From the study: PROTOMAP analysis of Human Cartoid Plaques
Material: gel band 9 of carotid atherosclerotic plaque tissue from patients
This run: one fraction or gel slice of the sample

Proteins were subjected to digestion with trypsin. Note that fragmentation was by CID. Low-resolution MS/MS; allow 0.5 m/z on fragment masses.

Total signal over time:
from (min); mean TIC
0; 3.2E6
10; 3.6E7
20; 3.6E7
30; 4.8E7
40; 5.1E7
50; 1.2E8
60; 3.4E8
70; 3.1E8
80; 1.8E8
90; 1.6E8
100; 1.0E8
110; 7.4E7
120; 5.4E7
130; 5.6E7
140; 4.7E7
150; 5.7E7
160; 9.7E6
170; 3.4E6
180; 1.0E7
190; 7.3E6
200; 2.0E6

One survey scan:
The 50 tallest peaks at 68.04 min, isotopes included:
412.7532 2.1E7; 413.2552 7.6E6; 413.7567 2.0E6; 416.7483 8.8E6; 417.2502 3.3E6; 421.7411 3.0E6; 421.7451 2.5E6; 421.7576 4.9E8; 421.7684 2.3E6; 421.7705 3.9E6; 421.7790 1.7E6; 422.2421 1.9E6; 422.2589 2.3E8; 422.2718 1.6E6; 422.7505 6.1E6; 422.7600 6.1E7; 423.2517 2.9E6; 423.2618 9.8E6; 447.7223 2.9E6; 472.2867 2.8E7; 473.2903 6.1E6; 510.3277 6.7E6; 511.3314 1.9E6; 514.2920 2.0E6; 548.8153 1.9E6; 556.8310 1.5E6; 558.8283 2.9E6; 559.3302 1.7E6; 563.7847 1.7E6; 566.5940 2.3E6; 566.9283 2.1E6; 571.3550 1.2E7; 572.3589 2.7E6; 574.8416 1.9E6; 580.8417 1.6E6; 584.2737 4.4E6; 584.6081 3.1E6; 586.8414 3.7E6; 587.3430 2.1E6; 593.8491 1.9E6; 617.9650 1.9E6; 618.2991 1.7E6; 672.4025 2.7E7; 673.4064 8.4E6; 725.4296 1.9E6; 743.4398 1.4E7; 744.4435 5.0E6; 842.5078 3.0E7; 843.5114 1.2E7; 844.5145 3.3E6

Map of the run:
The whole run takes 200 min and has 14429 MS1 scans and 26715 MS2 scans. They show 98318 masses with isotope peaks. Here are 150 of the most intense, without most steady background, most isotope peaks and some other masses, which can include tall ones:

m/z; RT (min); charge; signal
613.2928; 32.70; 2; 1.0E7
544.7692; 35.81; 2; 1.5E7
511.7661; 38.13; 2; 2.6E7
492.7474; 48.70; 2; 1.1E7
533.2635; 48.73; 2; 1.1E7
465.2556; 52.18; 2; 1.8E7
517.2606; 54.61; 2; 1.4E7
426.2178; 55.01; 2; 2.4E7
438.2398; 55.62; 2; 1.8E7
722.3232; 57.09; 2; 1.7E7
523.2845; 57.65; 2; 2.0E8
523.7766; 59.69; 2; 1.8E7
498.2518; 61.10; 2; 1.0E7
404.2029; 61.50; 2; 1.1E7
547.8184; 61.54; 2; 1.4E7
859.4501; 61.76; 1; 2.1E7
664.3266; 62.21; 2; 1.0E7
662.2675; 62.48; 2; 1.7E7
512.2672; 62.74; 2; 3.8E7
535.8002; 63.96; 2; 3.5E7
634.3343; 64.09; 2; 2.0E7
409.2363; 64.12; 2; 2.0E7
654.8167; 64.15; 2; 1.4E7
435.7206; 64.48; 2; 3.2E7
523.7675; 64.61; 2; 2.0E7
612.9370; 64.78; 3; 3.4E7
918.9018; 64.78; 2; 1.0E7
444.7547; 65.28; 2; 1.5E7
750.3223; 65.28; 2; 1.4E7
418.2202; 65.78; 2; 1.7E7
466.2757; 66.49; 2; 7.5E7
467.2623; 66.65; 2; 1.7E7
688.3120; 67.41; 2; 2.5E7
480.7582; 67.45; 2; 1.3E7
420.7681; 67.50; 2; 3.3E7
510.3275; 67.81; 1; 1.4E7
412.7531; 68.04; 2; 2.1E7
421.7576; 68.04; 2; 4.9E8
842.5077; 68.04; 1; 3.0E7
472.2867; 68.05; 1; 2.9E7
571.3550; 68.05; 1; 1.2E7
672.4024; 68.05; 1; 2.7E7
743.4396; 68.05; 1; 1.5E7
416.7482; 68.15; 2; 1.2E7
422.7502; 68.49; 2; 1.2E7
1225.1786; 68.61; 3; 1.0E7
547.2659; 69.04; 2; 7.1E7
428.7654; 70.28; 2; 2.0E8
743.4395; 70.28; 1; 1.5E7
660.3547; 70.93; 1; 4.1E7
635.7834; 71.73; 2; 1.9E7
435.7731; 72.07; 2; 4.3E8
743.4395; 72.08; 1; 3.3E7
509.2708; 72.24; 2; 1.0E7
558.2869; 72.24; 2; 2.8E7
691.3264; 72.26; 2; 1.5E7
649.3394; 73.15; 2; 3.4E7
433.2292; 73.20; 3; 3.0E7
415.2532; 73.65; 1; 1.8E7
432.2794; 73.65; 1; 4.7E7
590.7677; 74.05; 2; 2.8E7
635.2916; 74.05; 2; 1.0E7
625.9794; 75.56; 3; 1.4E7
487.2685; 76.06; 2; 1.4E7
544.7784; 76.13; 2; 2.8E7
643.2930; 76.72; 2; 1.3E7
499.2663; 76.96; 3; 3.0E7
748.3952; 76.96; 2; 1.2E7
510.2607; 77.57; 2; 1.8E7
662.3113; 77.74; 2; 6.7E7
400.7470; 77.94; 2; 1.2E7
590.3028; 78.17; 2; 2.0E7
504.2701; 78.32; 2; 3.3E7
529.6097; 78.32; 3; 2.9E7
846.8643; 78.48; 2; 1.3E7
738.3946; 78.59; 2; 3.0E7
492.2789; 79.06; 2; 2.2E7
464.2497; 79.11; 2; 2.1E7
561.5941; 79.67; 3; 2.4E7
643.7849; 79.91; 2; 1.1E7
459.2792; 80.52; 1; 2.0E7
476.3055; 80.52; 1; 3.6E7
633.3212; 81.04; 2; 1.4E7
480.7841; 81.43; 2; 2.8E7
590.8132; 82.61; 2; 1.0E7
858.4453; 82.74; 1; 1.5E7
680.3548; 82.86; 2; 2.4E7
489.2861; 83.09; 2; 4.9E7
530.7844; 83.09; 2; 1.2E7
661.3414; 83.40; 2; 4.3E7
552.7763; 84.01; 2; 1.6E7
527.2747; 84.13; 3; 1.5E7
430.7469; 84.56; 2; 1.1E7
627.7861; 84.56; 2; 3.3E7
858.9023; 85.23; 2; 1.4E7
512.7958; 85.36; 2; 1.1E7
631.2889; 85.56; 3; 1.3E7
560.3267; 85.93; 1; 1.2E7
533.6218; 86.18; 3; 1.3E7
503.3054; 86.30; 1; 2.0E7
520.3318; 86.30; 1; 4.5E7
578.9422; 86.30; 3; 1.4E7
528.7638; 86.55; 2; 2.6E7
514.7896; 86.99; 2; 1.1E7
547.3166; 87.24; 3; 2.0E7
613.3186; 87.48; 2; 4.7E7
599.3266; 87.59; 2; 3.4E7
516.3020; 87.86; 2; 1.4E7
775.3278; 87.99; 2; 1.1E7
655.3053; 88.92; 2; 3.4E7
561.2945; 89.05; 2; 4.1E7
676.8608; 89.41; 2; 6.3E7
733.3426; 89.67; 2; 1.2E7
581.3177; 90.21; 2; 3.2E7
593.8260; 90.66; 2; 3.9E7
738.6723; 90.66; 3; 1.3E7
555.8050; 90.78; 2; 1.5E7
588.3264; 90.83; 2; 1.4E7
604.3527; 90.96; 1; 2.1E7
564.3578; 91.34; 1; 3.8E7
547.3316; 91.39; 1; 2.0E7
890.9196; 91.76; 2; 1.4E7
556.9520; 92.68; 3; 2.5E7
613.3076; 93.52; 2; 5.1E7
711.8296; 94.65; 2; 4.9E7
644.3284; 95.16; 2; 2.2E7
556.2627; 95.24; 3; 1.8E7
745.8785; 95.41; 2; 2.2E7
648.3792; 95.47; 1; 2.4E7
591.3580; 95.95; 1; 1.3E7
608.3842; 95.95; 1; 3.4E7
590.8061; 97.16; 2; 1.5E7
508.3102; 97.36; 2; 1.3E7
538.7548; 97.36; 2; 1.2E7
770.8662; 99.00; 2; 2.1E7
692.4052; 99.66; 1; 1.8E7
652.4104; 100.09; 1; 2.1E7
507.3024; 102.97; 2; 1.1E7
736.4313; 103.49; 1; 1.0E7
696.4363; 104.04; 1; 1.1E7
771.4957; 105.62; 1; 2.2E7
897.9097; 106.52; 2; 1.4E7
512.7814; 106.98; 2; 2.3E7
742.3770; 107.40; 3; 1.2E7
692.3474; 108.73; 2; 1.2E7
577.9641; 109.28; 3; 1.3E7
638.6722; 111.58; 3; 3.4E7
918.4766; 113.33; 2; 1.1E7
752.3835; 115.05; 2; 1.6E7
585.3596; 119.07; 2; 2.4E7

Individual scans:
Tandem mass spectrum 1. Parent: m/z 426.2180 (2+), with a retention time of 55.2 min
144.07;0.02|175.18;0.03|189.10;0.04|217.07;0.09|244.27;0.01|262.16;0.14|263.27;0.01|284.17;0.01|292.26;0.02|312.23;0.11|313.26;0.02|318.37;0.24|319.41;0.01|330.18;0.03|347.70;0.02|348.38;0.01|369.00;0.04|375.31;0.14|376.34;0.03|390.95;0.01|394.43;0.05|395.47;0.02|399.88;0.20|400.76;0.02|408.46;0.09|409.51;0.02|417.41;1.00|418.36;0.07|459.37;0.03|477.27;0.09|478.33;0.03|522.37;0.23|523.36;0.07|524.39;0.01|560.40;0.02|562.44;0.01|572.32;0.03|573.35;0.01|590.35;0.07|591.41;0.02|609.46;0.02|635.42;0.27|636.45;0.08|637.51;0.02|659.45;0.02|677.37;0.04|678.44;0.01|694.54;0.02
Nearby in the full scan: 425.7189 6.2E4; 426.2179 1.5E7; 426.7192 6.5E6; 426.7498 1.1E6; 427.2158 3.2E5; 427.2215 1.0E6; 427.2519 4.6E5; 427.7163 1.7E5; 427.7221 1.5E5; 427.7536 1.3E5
Proposed sequence: DTLM[Oxidation]ISR
Reliability: very high, 99%
Alternatives: none close
Source protein: Immunoglobulin gamma-1 heavy chain (P0DOX5) (or a close relative)
Fragment matches:
  175.18 y1
  189.10 a2
  217.07 b2
  262.16 y2
  312.23 b3-H2O
  318.37 y5++
  330.18 b3
  369.00 y6++
  375.31 y3
  376.34 y3 13C
  417.41 p-H2O++
  459.37 b4-H2O
  477.27 b4
  478.33 b4 13C
  522.37 y4
  523.36 y4 13C
  572.32 b5-H2O
  573.35 b5-H2O 13C
  590.35 b5
  591.41 b5 13C
  635.42 y5
  636.45 y5 13C
  677.37 b6
  678.44 b6 13C

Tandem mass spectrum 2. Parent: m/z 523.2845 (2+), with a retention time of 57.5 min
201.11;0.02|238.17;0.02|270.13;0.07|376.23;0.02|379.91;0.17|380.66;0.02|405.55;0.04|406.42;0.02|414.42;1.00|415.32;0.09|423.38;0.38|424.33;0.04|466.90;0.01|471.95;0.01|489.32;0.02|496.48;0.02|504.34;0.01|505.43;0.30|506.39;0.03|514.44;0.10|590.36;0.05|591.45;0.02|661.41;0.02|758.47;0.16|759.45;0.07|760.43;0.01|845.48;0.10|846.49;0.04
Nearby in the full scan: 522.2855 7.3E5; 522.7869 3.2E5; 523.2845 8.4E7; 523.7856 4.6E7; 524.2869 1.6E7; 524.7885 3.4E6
Proposed sequence: LSSPATLNSR
Reliability: very high, 99%
Alternatives: none close
Source protein: Trypsin (P00761, Sus scrofa), a common contaminant
Fragment matches:
  201.11 b2
  270.13 b3-H2O
  376.23 y3
  379.91 y7++
  414.42 y8-H2O++
  423.38 y8++
  489.32 y4
  514.44 p-H2O++
  590.36 y5
  591.45 y5 13C
  758.47 y7
  759.45 y7 13C
  845.48 y8
  846.49 y8 13C

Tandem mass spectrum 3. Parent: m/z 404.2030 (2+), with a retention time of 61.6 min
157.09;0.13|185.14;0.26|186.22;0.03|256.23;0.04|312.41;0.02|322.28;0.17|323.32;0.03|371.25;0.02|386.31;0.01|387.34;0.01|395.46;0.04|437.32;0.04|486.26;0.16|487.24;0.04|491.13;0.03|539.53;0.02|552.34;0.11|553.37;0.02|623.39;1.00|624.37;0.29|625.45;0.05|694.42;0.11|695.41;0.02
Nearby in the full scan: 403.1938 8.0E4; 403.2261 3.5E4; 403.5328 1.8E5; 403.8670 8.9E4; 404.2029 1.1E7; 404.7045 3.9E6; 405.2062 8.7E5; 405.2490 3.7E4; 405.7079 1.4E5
Proposed sequence: LAADDFR
Reliability: very high, 99%
Alternatives: none close
Source protein: Keratin, type I cytoskeletal 10 (KRT10, P13645) (or a close relative), a common contaminant
Fragment matches:
  157.09 y1-H2O or a2
  185.14 b2
  256.23 b3
  312.41 y5++
  322.28 y2
  371.25 b4
  395.46 p-H2O++
  437.32 y3
  486.26 b5
  487.24 b5 13C
  552.34 y4
  553.37 y4 13C
  623.39 y5
  624.37 y5 13C
  694.42 y6
  695.41 y6 13C

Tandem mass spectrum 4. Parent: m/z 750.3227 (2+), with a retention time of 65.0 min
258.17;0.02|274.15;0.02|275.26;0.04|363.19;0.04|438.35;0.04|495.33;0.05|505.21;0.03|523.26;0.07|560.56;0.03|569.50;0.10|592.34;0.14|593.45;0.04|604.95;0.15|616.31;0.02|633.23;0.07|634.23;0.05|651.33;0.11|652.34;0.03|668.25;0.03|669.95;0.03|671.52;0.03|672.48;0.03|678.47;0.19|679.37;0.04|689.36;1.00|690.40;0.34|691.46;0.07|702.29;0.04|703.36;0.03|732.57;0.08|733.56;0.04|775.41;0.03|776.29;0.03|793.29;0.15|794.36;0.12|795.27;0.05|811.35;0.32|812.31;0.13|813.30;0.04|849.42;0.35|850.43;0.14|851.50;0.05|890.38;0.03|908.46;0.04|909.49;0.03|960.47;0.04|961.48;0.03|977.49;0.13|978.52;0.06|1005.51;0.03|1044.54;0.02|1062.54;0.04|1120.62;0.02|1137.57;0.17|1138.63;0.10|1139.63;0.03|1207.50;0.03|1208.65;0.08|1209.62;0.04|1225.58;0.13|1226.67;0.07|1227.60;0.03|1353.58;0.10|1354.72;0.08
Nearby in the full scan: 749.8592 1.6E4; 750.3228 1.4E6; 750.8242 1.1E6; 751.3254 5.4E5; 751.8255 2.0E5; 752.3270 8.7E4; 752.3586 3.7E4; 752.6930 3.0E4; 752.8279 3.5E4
Proposed sequence: GSFAC[Carbamidomethyl]QC[Carbamidomethyl]PPGYQK
Reliability: very high, 99%
Alternatives: none close
Source protein: EGF-containing fibulin-like extracellular matrix protein 1 (EFEMP1, Q12805)
Fragment matches:
  258.17 y2-NH3
  274.15 b3-H2O
  275.26 y2
  363.19 b4
  438.35 y3
  505.21 b5-H2O
  523.26 b5
  569.50 y9++
  592.34 y5
  593.45 y5 13C
  604.95 y10++
  633.23 b6-H2O
  651.33 b6
  652.34 b6 13C
  678.47 y11++
  689.36 y6
  690.40 y6 13C
  793.29 b7-H2O
  811.35 b7
  812.31 b7 13C
  849.42 y7
  850.43 y7 13C
  890.38 b8-H2O
  908.46 b8
  909.49 b8 13C
  960.47 y8-NH3
  961.48 y8-NH3 13C
  977.49 y8
  978.52 y8 13C
  1005.51 b9
  1044.54 b10-H2O
  1062.54 b10
  1137.57 y9
  1138.63 y9 13C
  1207.50 b11-H2O
  1208.65 y10
  1209.62 y10 13C
  1225.58 b11
  1226.67 b11 13C
  1353.58 b12
  1354.72 b12 13C

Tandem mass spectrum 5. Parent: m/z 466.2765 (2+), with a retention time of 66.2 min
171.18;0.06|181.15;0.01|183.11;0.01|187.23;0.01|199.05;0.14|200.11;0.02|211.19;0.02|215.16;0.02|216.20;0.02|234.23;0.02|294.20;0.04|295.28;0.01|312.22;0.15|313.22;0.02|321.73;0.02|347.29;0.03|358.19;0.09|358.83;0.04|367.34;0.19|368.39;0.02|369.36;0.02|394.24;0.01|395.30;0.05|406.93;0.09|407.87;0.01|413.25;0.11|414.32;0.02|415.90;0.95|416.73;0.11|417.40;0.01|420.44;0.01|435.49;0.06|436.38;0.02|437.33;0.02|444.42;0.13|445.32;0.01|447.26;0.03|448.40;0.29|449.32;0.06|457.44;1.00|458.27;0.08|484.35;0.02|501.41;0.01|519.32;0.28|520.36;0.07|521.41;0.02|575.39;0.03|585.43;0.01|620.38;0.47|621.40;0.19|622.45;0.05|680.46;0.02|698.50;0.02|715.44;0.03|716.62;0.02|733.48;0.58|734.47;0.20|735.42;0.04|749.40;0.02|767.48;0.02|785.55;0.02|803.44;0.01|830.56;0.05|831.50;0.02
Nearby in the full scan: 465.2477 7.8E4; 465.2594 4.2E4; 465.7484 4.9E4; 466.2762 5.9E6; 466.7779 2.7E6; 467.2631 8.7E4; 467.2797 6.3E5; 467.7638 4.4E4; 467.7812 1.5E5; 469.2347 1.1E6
Proposed sequence: TPLTATLSK
Reliability: very high, 99%
Alternatives: none close
Source protein: Immunoglobulin heavy constant alpha 1 (IGHA1, P01876)
Fragment matches:
  171.18 a2
  199.05 b2
  234.23 y2
  294.20 b3-H2O
  312.22 b3
  347.29 y3
  367.34 y7++
  395.30 b4-H2O
  406.93 y8-H2O++
  413.25 b4
  414.32 b4 13C
  415.90 y8++
  448.40 y4
  449.32 y4 13C
  457.44 p-H2O++
  519.32 y5
  520.36 y5 13C
  620.38 y6
  621.40 y6 13C
  680.46 b7-H2O
  698.50 b7
  715.44 y7-H2O
  716.62 y7-H2O 13C
  733.48 y7
  734.47 y7 13C
  767.48 b8-H2O
  830.56 y8
  831.50 y8 13C

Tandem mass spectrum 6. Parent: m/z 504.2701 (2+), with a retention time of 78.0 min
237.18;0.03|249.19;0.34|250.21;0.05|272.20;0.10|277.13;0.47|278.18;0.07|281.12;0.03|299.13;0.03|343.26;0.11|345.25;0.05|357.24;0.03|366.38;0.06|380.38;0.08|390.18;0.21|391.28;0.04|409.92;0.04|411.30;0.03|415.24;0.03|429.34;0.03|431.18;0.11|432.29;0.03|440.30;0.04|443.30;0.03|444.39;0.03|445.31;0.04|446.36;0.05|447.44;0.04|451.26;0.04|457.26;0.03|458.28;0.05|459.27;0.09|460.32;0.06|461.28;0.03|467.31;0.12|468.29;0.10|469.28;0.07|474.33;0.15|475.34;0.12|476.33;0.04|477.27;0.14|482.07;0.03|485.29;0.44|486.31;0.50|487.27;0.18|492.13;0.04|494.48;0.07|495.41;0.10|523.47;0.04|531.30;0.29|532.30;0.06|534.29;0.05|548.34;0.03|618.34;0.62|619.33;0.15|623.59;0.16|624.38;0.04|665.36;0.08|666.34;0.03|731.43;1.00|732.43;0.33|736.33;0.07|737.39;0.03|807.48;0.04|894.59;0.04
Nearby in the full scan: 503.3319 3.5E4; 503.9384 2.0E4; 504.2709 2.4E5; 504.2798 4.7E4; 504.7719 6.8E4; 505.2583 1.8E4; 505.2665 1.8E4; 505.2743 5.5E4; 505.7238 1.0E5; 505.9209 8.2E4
Proposed sequence: IYISGMAPR
Reliability: very high, 99%
Alternatives: none close
Source protein: Vitronectin (VTN, P04004)
Fragment matches:
  249.19 a2
  272.20 y2
  277.13 b2
  343.26 y3
  390.18 b3
  391.28 b3 13C
  457.26 y4-NH3
  459.27 b4-H2O
  474.33 y4
  477.27 b4
  495.41 p-H2O++
  531.30 y5
  532.30 y5 13C
  534.29 b5
  618.34 y6
  619.33 y6 13C
  665.36 b6
  666.34 b6 13C
  731.43 y7
  732.43 y7 13C
  736.33 b7
  737.39 b7 13C

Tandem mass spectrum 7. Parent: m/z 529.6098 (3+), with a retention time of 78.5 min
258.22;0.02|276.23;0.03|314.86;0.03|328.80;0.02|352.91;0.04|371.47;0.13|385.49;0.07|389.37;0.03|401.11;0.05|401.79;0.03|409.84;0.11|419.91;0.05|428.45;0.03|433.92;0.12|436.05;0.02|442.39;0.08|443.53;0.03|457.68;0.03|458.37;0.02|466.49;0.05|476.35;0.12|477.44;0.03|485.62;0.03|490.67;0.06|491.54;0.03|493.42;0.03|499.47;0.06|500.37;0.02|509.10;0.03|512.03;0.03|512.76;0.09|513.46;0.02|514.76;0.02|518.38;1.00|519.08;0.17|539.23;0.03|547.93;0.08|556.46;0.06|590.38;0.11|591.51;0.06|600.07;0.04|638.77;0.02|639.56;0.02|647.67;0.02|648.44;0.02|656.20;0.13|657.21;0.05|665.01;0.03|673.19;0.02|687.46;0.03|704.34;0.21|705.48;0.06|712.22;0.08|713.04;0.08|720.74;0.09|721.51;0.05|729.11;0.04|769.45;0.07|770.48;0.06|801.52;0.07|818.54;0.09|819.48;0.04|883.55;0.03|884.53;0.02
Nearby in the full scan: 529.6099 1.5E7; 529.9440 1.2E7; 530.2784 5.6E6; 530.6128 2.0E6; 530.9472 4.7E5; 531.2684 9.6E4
Proposed sequence: LEHLYLNNNSIEK
Reliability: very high, 99%
Alternatives: none close
Source protein: Prolargin (PRELP, P51888)
Fragment matches:
  258.22 y2-H2O
  276.23 y2
  389.37 y3
  409.84 y7++
  476.35 y4
  477.44 y4 13C
  590.38 y5
  656.20 b11++ or b5
  704.34 y6
  705.48 y6 13C
  720.74 b12++
  769.45 b6
  818.54 y7
  819.48 y7 13C
  883.55 b7
  884.53 b7 13C

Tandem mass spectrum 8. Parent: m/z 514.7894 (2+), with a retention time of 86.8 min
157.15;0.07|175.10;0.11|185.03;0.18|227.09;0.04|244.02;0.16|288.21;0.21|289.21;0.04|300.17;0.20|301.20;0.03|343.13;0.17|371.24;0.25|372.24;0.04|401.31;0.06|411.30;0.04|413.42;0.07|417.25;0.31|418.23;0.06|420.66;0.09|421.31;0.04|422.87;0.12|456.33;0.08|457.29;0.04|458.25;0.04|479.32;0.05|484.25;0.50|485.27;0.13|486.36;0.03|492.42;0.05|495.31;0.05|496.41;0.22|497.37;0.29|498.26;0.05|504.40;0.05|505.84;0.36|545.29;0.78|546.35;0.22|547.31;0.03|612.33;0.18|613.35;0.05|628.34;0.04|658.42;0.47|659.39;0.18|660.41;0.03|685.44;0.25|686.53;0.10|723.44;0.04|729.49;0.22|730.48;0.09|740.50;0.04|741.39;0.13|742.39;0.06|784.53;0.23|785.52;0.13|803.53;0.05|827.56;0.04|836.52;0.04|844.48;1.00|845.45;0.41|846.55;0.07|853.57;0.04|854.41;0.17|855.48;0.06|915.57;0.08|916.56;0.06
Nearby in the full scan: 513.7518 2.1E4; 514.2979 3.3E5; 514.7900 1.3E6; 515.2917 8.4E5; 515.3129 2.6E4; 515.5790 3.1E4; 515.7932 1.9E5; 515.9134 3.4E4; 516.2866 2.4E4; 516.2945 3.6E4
Proposed sequence: LADALQELR
Reliability: very high, 99%
Alternatives: none close
Source protein: Prelamin-A/C (LMNA, P02545)
Fragment matches:
  175.10 y1
  185.03 b2
  288.21 y2
  300.17 b3
  371.24 b4
  372.24 b4 13C
  417.25 y3
  418.23 y3 13C
  422.87 y7++
  456.33 a5
  458.25 y8++
  484.25 b5
  485.27 b5 13C
  505.84 p-H2O++
  545.29 y4
  546.35 y4 13C
  612.33 b6
  613.35 b6 13C
  658.42 y5
  659.39 y5 13C
  723.44 b7-H2O
  729.49 y6
  730.48 y6 13C
  741.39 b7
  742.39 b7 13C
  836.52 b8-H2O
  844.48 y7
  845.45 y7 13C
  854.41 b8
  855.48 b8 13C
  915.57 y8
  916.56 y8 13C

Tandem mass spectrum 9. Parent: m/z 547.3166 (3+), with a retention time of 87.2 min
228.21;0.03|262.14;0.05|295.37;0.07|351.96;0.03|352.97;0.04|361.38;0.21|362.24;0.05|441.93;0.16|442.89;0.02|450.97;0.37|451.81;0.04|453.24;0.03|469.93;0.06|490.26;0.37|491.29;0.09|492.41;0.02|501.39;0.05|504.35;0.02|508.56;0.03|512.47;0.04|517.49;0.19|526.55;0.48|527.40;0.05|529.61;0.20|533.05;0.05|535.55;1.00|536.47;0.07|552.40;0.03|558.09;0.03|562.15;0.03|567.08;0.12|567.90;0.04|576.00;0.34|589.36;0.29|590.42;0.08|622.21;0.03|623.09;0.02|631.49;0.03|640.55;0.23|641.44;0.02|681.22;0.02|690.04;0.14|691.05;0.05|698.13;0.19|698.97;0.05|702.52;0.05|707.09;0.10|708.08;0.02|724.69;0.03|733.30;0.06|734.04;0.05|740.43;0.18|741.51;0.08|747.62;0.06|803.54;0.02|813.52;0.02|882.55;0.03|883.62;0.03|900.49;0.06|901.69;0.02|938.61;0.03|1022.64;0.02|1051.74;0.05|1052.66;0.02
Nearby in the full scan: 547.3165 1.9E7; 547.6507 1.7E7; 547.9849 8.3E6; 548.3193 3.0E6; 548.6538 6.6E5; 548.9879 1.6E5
Proposed sequence: KVPQVSTPTLVEVSR
Reliability: very high, 99%
Alternatives: none close
Source protein: Albumin (ALB, P02768)
Fragment matches:
  228.21 b2
  262.14 y2
  441.93 y8-H2O++
  450.97 y8++
  453.24 b4
  469.93 b9++
  490.26 y4
  491.29 y4 13C
  501.39 y9++
  517.49 b10-H2O++
  526.55 b10++
  552.40 b5
  567.08 b11-H2O++
  576.00 b11++
  589.36 y5
  590.42 y5 13C
  640.55 b12++
  690.04 b13++
  698.13 y13-H2O++
  702.52 y6
  707.09 y13++
  740.43 b7
  741.51 b7 13C
  803.54 y7
  882.55 y8-H2O
  900.49 y8
  938.61 b9
  1051.74 b10
  1052.66 b10 13C

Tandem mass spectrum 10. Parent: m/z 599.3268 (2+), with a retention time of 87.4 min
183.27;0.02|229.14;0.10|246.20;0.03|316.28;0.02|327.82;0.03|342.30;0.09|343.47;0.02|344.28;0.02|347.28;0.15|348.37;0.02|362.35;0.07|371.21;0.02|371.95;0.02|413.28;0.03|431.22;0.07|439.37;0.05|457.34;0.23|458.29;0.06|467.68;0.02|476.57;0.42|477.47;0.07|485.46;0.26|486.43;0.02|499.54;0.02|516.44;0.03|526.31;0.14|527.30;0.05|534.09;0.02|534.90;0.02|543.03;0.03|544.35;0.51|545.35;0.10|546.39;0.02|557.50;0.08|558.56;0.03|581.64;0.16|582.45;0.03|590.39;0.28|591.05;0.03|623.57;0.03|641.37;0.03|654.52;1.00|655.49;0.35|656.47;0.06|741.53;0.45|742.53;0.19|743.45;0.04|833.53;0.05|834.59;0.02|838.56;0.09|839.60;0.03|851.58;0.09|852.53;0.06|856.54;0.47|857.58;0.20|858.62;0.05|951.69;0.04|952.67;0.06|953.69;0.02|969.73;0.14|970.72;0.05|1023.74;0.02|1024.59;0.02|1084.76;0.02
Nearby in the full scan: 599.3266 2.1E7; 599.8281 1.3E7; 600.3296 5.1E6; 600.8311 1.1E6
Proposed sequence: LDIDSPPITAR
Reliability: very high, 99%
Alternatives: none close
Source protein: Pyruvate kinase PKM (PKM, P14618)
Fragment matches:
  229.14 b2
  246.20 y2
  327.82 y6++
  342.30 b3
  347.28 y3
  439.37 b4-H2O
  457.34 b4
  458.29 b4 13C
  476.57 y9-H2O++
  485.46 y9++
  516.44 a5
  526.31 b5-H2O
  527.30 b5-H2O 13C
  543.03 y10++
  544.35 b5
  545.35 b5 13C
  557.50 y5
  558.56 y5 13C
  590.39 p-H2O++
  641.37 b6
  654.52 y6
  655.49 y6 13C
  741.53 y7
  742.53 y7 13C
  833.53 b8-H2O
  834.59 b8-H2O 13C
  838.56 y8-H2O
  851.58 b8
  856.54 y8
  857.58 y8 13C
  951.69 y9-H2O
  969.73 y9
  970.72 y9 13C

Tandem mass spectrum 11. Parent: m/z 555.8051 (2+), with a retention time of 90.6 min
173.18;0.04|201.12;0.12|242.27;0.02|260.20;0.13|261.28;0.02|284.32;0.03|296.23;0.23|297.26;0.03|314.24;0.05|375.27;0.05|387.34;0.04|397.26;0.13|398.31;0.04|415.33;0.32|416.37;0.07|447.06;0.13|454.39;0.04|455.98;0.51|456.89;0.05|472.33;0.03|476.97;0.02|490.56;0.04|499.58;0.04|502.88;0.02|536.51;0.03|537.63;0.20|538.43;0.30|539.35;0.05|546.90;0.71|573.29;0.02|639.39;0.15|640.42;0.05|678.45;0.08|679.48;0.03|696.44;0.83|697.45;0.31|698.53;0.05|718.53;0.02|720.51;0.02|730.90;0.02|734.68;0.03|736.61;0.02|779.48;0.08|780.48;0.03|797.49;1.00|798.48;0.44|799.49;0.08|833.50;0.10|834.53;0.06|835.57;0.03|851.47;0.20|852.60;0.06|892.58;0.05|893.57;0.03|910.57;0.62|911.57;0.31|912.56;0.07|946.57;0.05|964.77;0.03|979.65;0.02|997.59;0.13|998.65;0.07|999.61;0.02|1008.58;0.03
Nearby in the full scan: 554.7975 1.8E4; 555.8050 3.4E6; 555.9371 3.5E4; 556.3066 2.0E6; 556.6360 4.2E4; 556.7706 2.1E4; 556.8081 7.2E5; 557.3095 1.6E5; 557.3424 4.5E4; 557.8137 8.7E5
Proposed sequence: LSITGTYDLK
Reliability: very high, 99%
Alternatives: none close
Source protein: Alpha-1-antitrypsin (SERPINA1, P01009)
Fragment matches:
  173.18 a2
  201.12 b2
  242.27 y2-H2O
  260.20 y2
  296.23 b3-H2O
  314.24 b3
  375.27 y3
  387.34 a4
  397.26 b4-H2O
  415.33 b4
  416.37 b4 13C
  447.06 y8-H2O++
  454.39 b5-H2O
  455.98 y8++
  472.33 b5
  538.43 y4
  539.35 y4 13C
  546.90 p-H2O++
  573.29 b6
  639.39 y5
  640.42 y5 13C
  678.45 y6-H2O
  696.44 y6
  697.45 y6 13C
  718.53 b7-H2O
  779.48 y7-H2O
  797.49 y7
  798.48 y7 13C
  833.50 b8-H2O
  834.53 b8-H2O 13C
  851.47 b8
  852.60 b8 13C
  892.58 y8-H2O
  910.57 y8
  911.57 y8 13C
  946.57 b9-H2O
  979.65 y9-H2O
  997.59 y9
  998.65 y9 13C

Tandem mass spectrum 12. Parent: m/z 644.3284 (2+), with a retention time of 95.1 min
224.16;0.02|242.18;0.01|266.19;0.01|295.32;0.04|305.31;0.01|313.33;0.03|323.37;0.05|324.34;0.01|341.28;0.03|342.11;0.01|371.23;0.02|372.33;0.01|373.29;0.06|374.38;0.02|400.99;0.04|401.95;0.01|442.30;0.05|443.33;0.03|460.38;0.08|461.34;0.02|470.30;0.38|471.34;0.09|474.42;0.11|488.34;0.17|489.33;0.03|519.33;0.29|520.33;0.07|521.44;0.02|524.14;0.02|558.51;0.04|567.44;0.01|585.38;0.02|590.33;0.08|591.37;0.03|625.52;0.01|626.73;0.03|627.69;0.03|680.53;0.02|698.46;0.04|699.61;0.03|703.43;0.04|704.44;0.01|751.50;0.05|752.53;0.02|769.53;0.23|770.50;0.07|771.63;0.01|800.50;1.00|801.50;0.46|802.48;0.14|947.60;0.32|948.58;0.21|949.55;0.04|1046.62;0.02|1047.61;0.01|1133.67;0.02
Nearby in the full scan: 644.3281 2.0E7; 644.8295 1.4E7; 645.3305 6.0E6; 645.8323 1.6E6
Proposed sequence: GPSVFPLAPC[Carbamidomethyl]SR
Reliability: very high, 99%
Alternatives: none close
Source protein: Immunoglobulin heavy constant gamma 3 (IGHG3, P01860) (or a close relative)
Fragment matches:
  224.16 b3-H2O
  313.33 a4
  323.37 b4-H2O
  341.28 b4
  400.99 y7++
  460.38 a5
  470.30 b5-H2O
  471.34 b5-H2O 13C
  474.42 y8++
  488.34 b5
  489.33 b5 13C
  519.33 y4
  520.33 y4 13C
  585.38 b6
  590.33 y5
  591.37 y5 13C
  698.46 b7
  703.43 y6
  704.44 y6 13C
  751.50 b8-H2O
  769.53 b8
  770.50 b8 13C
  800.50 y7
  801.50 y7 13C
  947.60 y8
  948.58 y8 13C
  1046.62 y9
  1047.61 y9 13C

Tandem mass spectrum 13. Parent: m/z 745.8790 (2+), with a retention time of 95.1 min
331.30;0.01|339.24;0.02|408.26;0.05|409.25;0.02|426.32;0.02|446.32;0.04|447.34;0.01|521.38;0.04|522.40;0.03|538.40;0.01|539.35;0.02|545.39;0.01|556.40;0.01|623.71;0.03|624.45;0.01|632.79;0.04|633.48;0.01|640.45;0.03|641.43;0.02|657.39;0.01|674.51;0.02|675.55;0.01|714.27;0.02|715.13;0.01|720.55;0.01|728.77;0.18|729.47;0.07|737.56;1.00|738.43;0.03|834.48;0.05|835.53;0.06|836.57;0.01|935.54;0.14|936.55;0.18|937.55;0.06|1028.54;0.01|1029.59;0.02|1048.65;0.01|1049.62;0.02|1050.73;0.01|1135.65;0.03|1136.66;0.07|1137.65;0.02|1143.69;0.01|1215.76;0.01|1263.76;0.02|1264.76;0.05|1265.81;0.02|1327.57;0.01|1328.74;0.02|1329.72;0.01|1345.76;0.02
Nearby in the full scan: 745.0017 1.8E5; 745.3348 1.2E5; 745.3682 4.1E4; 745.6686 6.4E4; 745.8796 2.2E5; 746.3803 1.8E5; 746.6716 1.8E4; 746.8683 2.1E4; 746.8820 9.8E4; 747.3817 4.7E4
Proposed sequence: QVQSLTC[Carbamidomethyl]EVDALK
Reliability: very high, 99%
Alternatives: none close
Source protein: Vimentin (VIM, P08670)
Fragment matches:
  446.32 y4
  447.34 y4 13C
  539.35 b5-NH3
  640.45 b6-NH3
  834.48 y7
  935.54 y8
  1135.65 y10

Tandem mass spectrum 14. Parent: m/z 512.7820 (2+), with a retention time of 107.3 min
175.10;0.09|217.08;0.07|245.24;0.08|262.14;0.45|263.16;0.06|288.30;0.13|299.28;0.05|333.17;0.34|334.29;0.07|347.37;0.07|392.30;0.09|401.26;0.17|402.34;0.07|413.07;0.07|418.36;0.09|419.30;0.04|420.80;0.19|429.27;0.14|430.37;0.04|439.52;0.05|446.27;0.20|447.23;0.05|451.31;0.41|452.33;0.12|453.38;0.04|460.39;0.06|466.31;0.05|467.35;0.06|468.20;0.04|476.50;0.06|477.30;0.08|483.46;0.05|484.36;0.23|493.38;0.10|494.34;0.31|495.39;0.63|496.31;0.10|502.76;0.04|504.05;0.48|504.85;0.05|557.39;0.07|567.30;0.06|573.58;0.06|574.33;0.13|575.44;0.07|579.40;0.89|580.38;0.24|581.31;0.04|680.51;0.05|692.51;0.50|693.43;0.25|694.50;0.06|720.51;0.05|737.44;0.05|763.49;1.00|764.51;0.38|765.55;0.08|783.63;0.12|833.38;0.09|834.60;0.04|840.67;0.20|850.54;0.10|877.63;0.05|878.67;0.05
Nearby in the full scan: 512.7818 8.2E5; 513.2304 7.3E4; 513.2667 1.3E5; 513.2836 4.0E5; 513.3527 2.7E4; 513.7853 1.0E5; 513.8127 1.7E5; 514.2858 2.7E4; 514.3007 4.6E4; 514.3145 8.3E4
Proposed sequence: FNALQYLR
Reliability: very high, 99%
Alternatives: none close
Source protein: Lumican (LUM, P51884)
Fragment matches:
  175.10 y1
  245.24 b2-NH3
  262.14 b2
  288.30 y2
  333.17 b3
  429.27 b4-NH3
  430.37 b4-NH3 13C
  446.27 b4
  447.23 b4 13C
  451.31 y3
  452.33 y3 13C
  504.05 p-H2O++
  557.39 b5-NH3
  574.33 b5
  579.40 y4
  580.38 y4 13C
  692.51 y5
  693.43 y5 13C
  737.44 b6
  763.49 y6
  764.51 y6 13C
  833.38 b7-NH3
  850.54 b7
  877.63 y7

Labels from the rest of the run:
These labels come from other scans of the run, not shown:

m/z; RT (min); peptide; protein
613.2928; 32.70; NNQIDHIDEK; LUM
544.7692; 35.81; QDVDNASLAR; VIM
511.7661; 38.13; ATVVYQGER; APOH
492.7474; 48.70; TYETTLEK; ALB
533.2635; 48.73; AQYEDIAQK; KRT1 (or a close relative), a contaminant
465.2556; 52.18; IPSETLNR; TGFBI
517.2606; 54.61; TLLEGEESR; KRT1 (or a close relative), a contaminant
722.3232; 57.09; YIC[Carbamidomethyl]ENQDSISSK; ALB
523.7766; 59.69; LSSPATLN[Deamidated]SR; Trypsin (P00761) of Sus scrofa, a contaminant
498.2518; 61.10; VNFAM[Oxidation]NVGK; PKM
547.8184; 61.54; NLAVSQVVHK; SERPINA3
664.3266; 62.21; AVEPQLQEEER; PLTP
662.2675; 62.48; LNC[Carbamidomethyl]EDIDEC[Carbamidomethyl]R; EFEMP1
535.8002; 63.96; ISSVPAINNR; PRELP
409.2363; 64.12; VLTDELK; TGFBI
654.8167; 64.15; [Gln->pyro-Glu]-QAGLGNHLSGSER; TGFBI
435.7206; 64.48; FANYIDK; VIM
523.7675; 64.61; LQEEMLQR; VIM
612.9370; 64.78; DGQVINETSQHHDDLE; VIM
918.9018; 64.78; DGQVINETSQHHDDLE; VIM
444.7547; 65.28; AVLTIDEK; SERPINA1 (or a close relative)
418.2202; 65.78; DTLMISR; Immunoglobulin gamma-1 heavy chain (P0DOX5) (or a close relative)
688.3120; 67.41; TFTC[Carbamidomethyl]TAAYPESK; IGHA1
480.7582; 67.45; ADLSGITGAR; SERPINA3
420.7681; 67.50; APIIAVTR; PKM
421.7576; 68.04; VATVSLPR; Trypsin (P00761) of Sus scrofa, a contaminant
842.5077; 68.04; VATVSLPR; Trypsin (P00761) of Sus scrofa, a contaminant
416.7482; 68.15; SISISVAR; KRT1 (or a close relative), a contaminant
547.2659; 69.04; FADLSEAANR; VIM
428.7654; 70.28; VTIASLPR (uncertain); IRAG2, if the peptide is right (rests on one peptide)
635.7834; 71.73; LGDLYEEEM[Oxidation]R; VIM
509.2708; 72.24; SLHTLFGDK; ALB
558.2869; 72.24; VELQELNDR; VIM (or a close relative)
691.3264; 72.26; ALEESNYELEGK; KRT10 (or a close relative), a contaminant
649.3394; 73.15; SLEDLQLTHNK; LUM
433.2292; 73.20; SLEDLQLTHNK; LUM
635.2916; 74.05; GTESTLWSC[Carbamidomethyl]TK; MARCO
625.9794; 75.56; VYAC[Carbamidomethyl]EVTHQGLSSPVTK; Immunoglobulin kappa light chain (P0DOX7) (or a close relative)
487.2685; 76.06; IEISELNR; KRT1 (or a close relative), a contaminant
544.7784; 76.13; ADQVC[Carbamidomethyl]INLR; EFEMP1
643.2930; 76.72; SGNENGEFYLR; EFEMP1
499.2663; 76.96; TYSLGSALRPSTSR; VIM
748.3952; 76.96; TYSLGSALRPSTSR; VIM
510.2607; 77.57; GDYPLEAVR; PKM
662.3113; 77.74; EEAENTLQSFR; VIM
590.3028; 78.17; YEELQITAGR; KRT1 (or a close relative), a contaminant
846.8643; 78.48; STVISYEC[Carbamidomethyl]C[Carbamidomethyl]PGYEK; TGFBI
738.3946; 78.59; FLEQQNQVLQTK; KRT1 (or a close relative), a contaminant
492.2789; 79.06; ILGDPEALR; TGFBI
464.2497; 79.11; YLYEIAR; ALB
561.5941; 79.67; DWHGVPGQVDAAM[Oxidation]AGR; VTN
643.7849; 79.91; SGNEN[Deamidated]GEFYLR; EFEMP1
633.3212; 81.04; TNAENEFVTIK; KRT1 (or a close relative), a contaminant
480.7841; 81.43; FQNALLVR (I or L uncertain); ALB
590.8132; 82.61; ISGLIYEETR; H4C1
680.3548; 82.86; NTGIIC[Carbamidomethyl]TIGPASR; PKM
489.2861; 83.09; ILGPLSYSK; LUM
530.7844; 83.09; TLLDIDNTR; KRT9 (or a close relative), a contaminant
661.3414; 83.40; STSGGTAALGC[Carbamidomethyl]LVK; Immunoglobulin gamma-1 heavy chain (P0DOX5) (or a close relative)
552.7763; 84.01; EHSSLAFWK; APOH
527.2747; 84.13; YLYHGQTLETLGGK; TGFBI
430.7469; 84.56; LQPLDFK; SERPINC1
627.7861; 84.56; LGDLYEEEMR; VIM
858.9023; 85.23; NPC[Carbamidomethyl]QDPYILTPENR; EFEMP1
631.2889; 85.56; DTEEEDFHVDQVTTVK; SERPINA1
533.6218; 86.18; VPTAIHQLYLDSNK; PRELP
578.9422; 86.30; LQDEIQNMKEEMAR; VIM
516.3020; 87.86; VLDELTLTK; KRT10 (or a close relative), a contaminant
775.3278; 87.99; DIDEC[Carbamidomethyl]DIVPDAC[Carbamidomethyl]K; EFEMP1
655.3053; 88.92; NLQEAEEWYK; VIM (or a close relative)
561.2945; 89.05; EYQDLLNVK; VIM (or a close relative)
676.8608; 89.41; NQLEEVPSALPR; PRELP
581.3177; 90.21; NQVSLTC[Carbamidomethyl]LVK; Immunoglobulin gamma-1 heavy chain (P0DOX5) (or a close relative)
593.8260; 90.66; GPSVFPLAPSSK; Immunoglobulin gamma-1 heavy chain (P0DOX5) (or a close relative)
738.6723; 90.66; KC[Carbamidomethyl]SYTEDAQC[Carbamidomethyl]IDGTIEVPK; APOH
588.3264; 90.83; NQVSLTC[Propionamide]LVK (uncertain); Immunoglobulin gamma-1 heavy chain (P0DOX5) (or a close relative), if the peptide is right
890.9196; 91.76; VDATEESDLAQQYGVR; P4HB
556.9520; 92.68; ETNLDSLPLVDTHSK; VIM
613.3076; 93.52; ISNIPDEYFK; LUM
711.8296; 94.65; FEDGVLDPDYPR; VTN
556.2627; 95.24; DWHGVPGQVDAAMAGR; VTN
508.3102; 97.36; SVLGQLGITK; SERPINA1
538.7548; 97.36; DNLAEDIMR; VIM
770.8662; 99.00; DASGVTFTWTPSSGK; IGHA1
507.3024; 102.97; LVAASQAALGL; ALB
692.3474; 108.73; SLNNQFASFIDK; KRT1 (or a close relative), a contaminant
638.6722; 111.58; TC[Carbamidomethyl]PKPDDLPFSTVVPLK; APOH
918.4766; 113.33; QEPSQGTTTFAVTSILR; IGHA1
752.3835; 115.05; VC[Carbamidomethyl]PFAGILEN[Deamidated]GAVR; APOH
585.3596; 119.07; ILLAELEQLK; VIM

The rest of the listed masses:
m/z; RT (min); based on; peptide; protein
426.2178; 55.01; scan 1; DTLM[Oxidation]ISR; Immunoglobulin gamma-1 heavy chain (P0DOX5) (or a close relative)
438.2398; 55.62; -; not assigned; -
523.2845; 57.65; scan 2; LSSPATLNSR; Trypsin (P00761) of Sus scrofa, a contaminant
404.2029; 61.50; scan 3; LAADDFR; KRT10 (or a close relative), a contaminant
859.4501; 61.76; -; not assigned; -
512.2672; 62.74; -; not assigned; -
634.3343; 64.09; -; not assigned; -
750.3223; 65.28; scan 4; GSFAC[Carbamidomethyl]QC[Carbamidomethyl]PPGYQK; EFEMP1
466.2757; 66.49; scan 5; TPLTATLSK; IGHA1
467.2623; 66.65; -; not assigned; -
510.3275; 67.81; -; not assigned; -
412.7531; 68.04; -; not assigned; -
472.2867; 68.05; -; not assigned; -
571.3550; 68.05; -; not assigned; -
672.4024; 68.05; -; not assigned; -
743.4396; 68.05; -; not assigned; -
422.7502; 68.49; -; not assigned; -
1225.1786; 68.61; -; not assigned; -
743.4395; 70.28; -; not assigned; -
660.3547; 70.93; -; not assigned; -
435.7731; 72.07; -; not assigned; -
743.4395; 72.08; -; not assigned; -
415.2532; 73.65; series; likely a PEG-type polymer or detergent, one of a series 44.026 Da apart in neutral mass; -
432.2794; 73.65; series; likely a PEG-type polymer or detergent, one of a series 44.026 Da apart in neutral mass; -
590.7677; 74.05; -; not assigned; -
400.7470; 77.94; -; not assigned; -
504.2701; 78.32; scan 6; IYISGMAPR; VTN
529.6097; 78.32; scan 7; LEHLYLNNNSIEK; PRELP
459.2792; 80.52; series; likely a PEG-type polymer or detergent, one of a series 44.026 Da apart in neutral mass; -
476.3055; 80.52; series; likely a PEG-type polymer or detergent, one of a series 44.026 Da apart in neutral mass; -
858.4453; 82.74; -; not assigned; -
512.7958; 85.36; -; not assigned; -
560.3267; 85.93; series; likely a PEG-type polymer or detergent, one of a series 44.026 Da apart in neutral mass; -
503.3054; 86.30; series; likely a PEG-type polymer or detergent, one of a series 44.026 Da apart in neutral mass; -
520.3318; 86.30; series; likely a PEG-type polymer or detergent, one of a series 44.026 Da apart in neutral mass; -
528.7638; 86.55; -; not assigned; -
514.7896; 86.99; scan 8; LADALQELR; LMNA
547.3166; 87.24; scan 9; KVPQVSTPTLVEVSR; ALB
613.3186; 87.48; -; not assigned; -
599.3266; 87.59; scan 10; LDIDSPPITAR; PKM
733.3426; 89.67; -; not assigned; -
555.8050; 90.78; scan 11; LSITGTYDLK; SERPINA1
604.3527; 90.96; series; likely a PEG-type polymer or detergent, one of a series 44.026 Da apart in neutral mass; -
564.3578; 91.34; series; likely a PEG-type polymer or detergent, one of a series 44.026 Da apart in neutral mass; -
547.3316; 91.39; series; likely a PEG-type polymer or detergent, one of a series 44.026 Da apart in neutral mass; -
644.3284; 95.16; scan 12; GPSVFPLAPC[Carbamidomethyl]SR; IGHG3 (or a close relative)
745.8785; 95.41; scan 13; QVQSLTC[Carbamidomethyl]EVDALK; VIM
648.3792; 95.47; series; likely a PEG-type polymer or detergent, one of a series 44.026 Da apart in neutral mass; -
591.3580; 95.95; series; likely a PEG-type polymer or detergent, one of a series 44.026 Da apart in neutral mass; -
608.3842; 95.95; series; likely a PEG-type polymer or detergent, one of a series 44.026 Da apart in neutral mass; -
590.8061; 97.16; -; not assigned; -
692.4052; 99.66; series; likely a PEG-type polymer or detergent, one of a series 44.026 Da apart in neutral mass; -
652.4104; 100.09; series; likely a PEG-type polymer or detergent, one of a series 44.026 Da apart in neutral mass; -
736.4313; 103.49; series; likely a PEG-type polymer or detergent, one of a series 44.026 Da apart in neutral mass; -
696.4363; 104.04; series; likely a PEG-type polymer or detergent, one of a series 44.026 Da apart in neutral mass; -
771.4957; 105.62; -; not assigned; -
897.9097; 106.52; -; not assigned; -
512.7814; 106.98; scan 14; FNALQYLR; LUM
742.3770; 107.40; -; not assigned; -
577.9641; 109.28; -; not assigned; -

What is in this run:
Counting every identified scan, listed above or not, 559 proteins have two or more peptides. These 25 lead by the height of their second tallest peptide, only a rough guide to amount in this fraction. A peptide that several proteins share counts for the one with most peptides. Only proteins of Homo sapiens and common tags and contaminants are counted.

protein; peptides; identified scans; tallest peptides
Trypsin (P00761, Sus scrofa), a common contaminant; 15; 56; 4.9E8 2.0E8 4.6E7
Vimentin (VIM, P08670); 48; 277; 7.1E7 6.7E7 6.2E7
Vitronectin (VTN, P04004); 19; 92; 5.5E7 4.9E7 3.3E7
Lumican (LUM, P51884); 14; 81; 5.1E7 4.9E7 3.9E7
Immunoglobulin gamma-1 heavy chain (P0DOX5); 14; 103; 4.4E7 4.3E7 3.9E7
Prolargin (PRELP, P51888); 14; 86; 6.3E7 3.5E7 2.9E7
Pyruvate kinase PKM (PKM, P14618); 39; 132; 3.4E7 3.3E7 3.2E7
Albumin (ALB, P02768); 48; 314; 3.4E7 2.8E7 2.1E7
Beta-2-glycoprotein 1 (APOH, P02749); 19; 120; 3.4E7 2.6E7 1.6E7
Immunoglobulin heavy constant alpha 1 (IGHA1, P01876); 12; 57; 7.5E7 2.5E7 2.1E7
Keratin, type II cytoskeletal 1 (KRT1, P04264), a common contaminant; 41; 183; 3.0E7 2.0E7 1.4E7
Transforming growth factor-beta-induced protein ig-h3 (TGFBI, Q15582); 26; 143; 2.2E7 2.0E7 1.8E7
EGF-containing fibulin-like extracellular matrix protein 1 (EFEMP1, Q12805); 22; 125; 2.8E7 1.7E7 1.4E7
Alpha-1-antitrypsin (SERPINA1, P01009); 23; 92; 1.5E7 1.5E7 1.3E7
Keratin, type I cytoskeletal 10 (KRT10, P13645), a common contaminant; 32; 92; 1.5E7 1.4E7 1.1E7
Alpha-1-antichymotrypsin (SERPINA3, P01011); 21; 52; 1.4E7 1.3E7 9.3E6
Protein disulfide-isomerase (P4HB, P07237); 28; 93; 1.4E7 9.6E6 9.4E6
Antithrombin-III (SERPINC1, P01008); 26; 140; 1.1E7 9.5E6 6.9E6
Prelamin-A/C (LMNA, P02545); 47; 155; 1.1E7 9.4E6 8.2E6
Macrophage receptor MARCO (MARCO, Q9UEW3); 5; 15; 1.0E7 8.2E6 1.6E6
Actin, cytoplasmic 2 (ACTG1, P63261) (or a close relative); 14; 57; 8.0E6 7.9E6 6.8E6
Complement factor B (CFB, P00751); 23; 80; 7.8E6 7.7E6 7.6E6
Keratin, type I cytoskeletal 9 (KRT9, P35527), a common contaminant; 24; 90; 1.2E7 7.6E6 7.0E6
Immunoglobulin heavy constant gamma 3 (IGHG3, P01860); 4; 91; 2.2E7 6.5E6 1.1E6
Histone H3.3 (H3-3A, P84243) (or a close relative); 4; 11; 1.2E7 6.2E6 4.2E6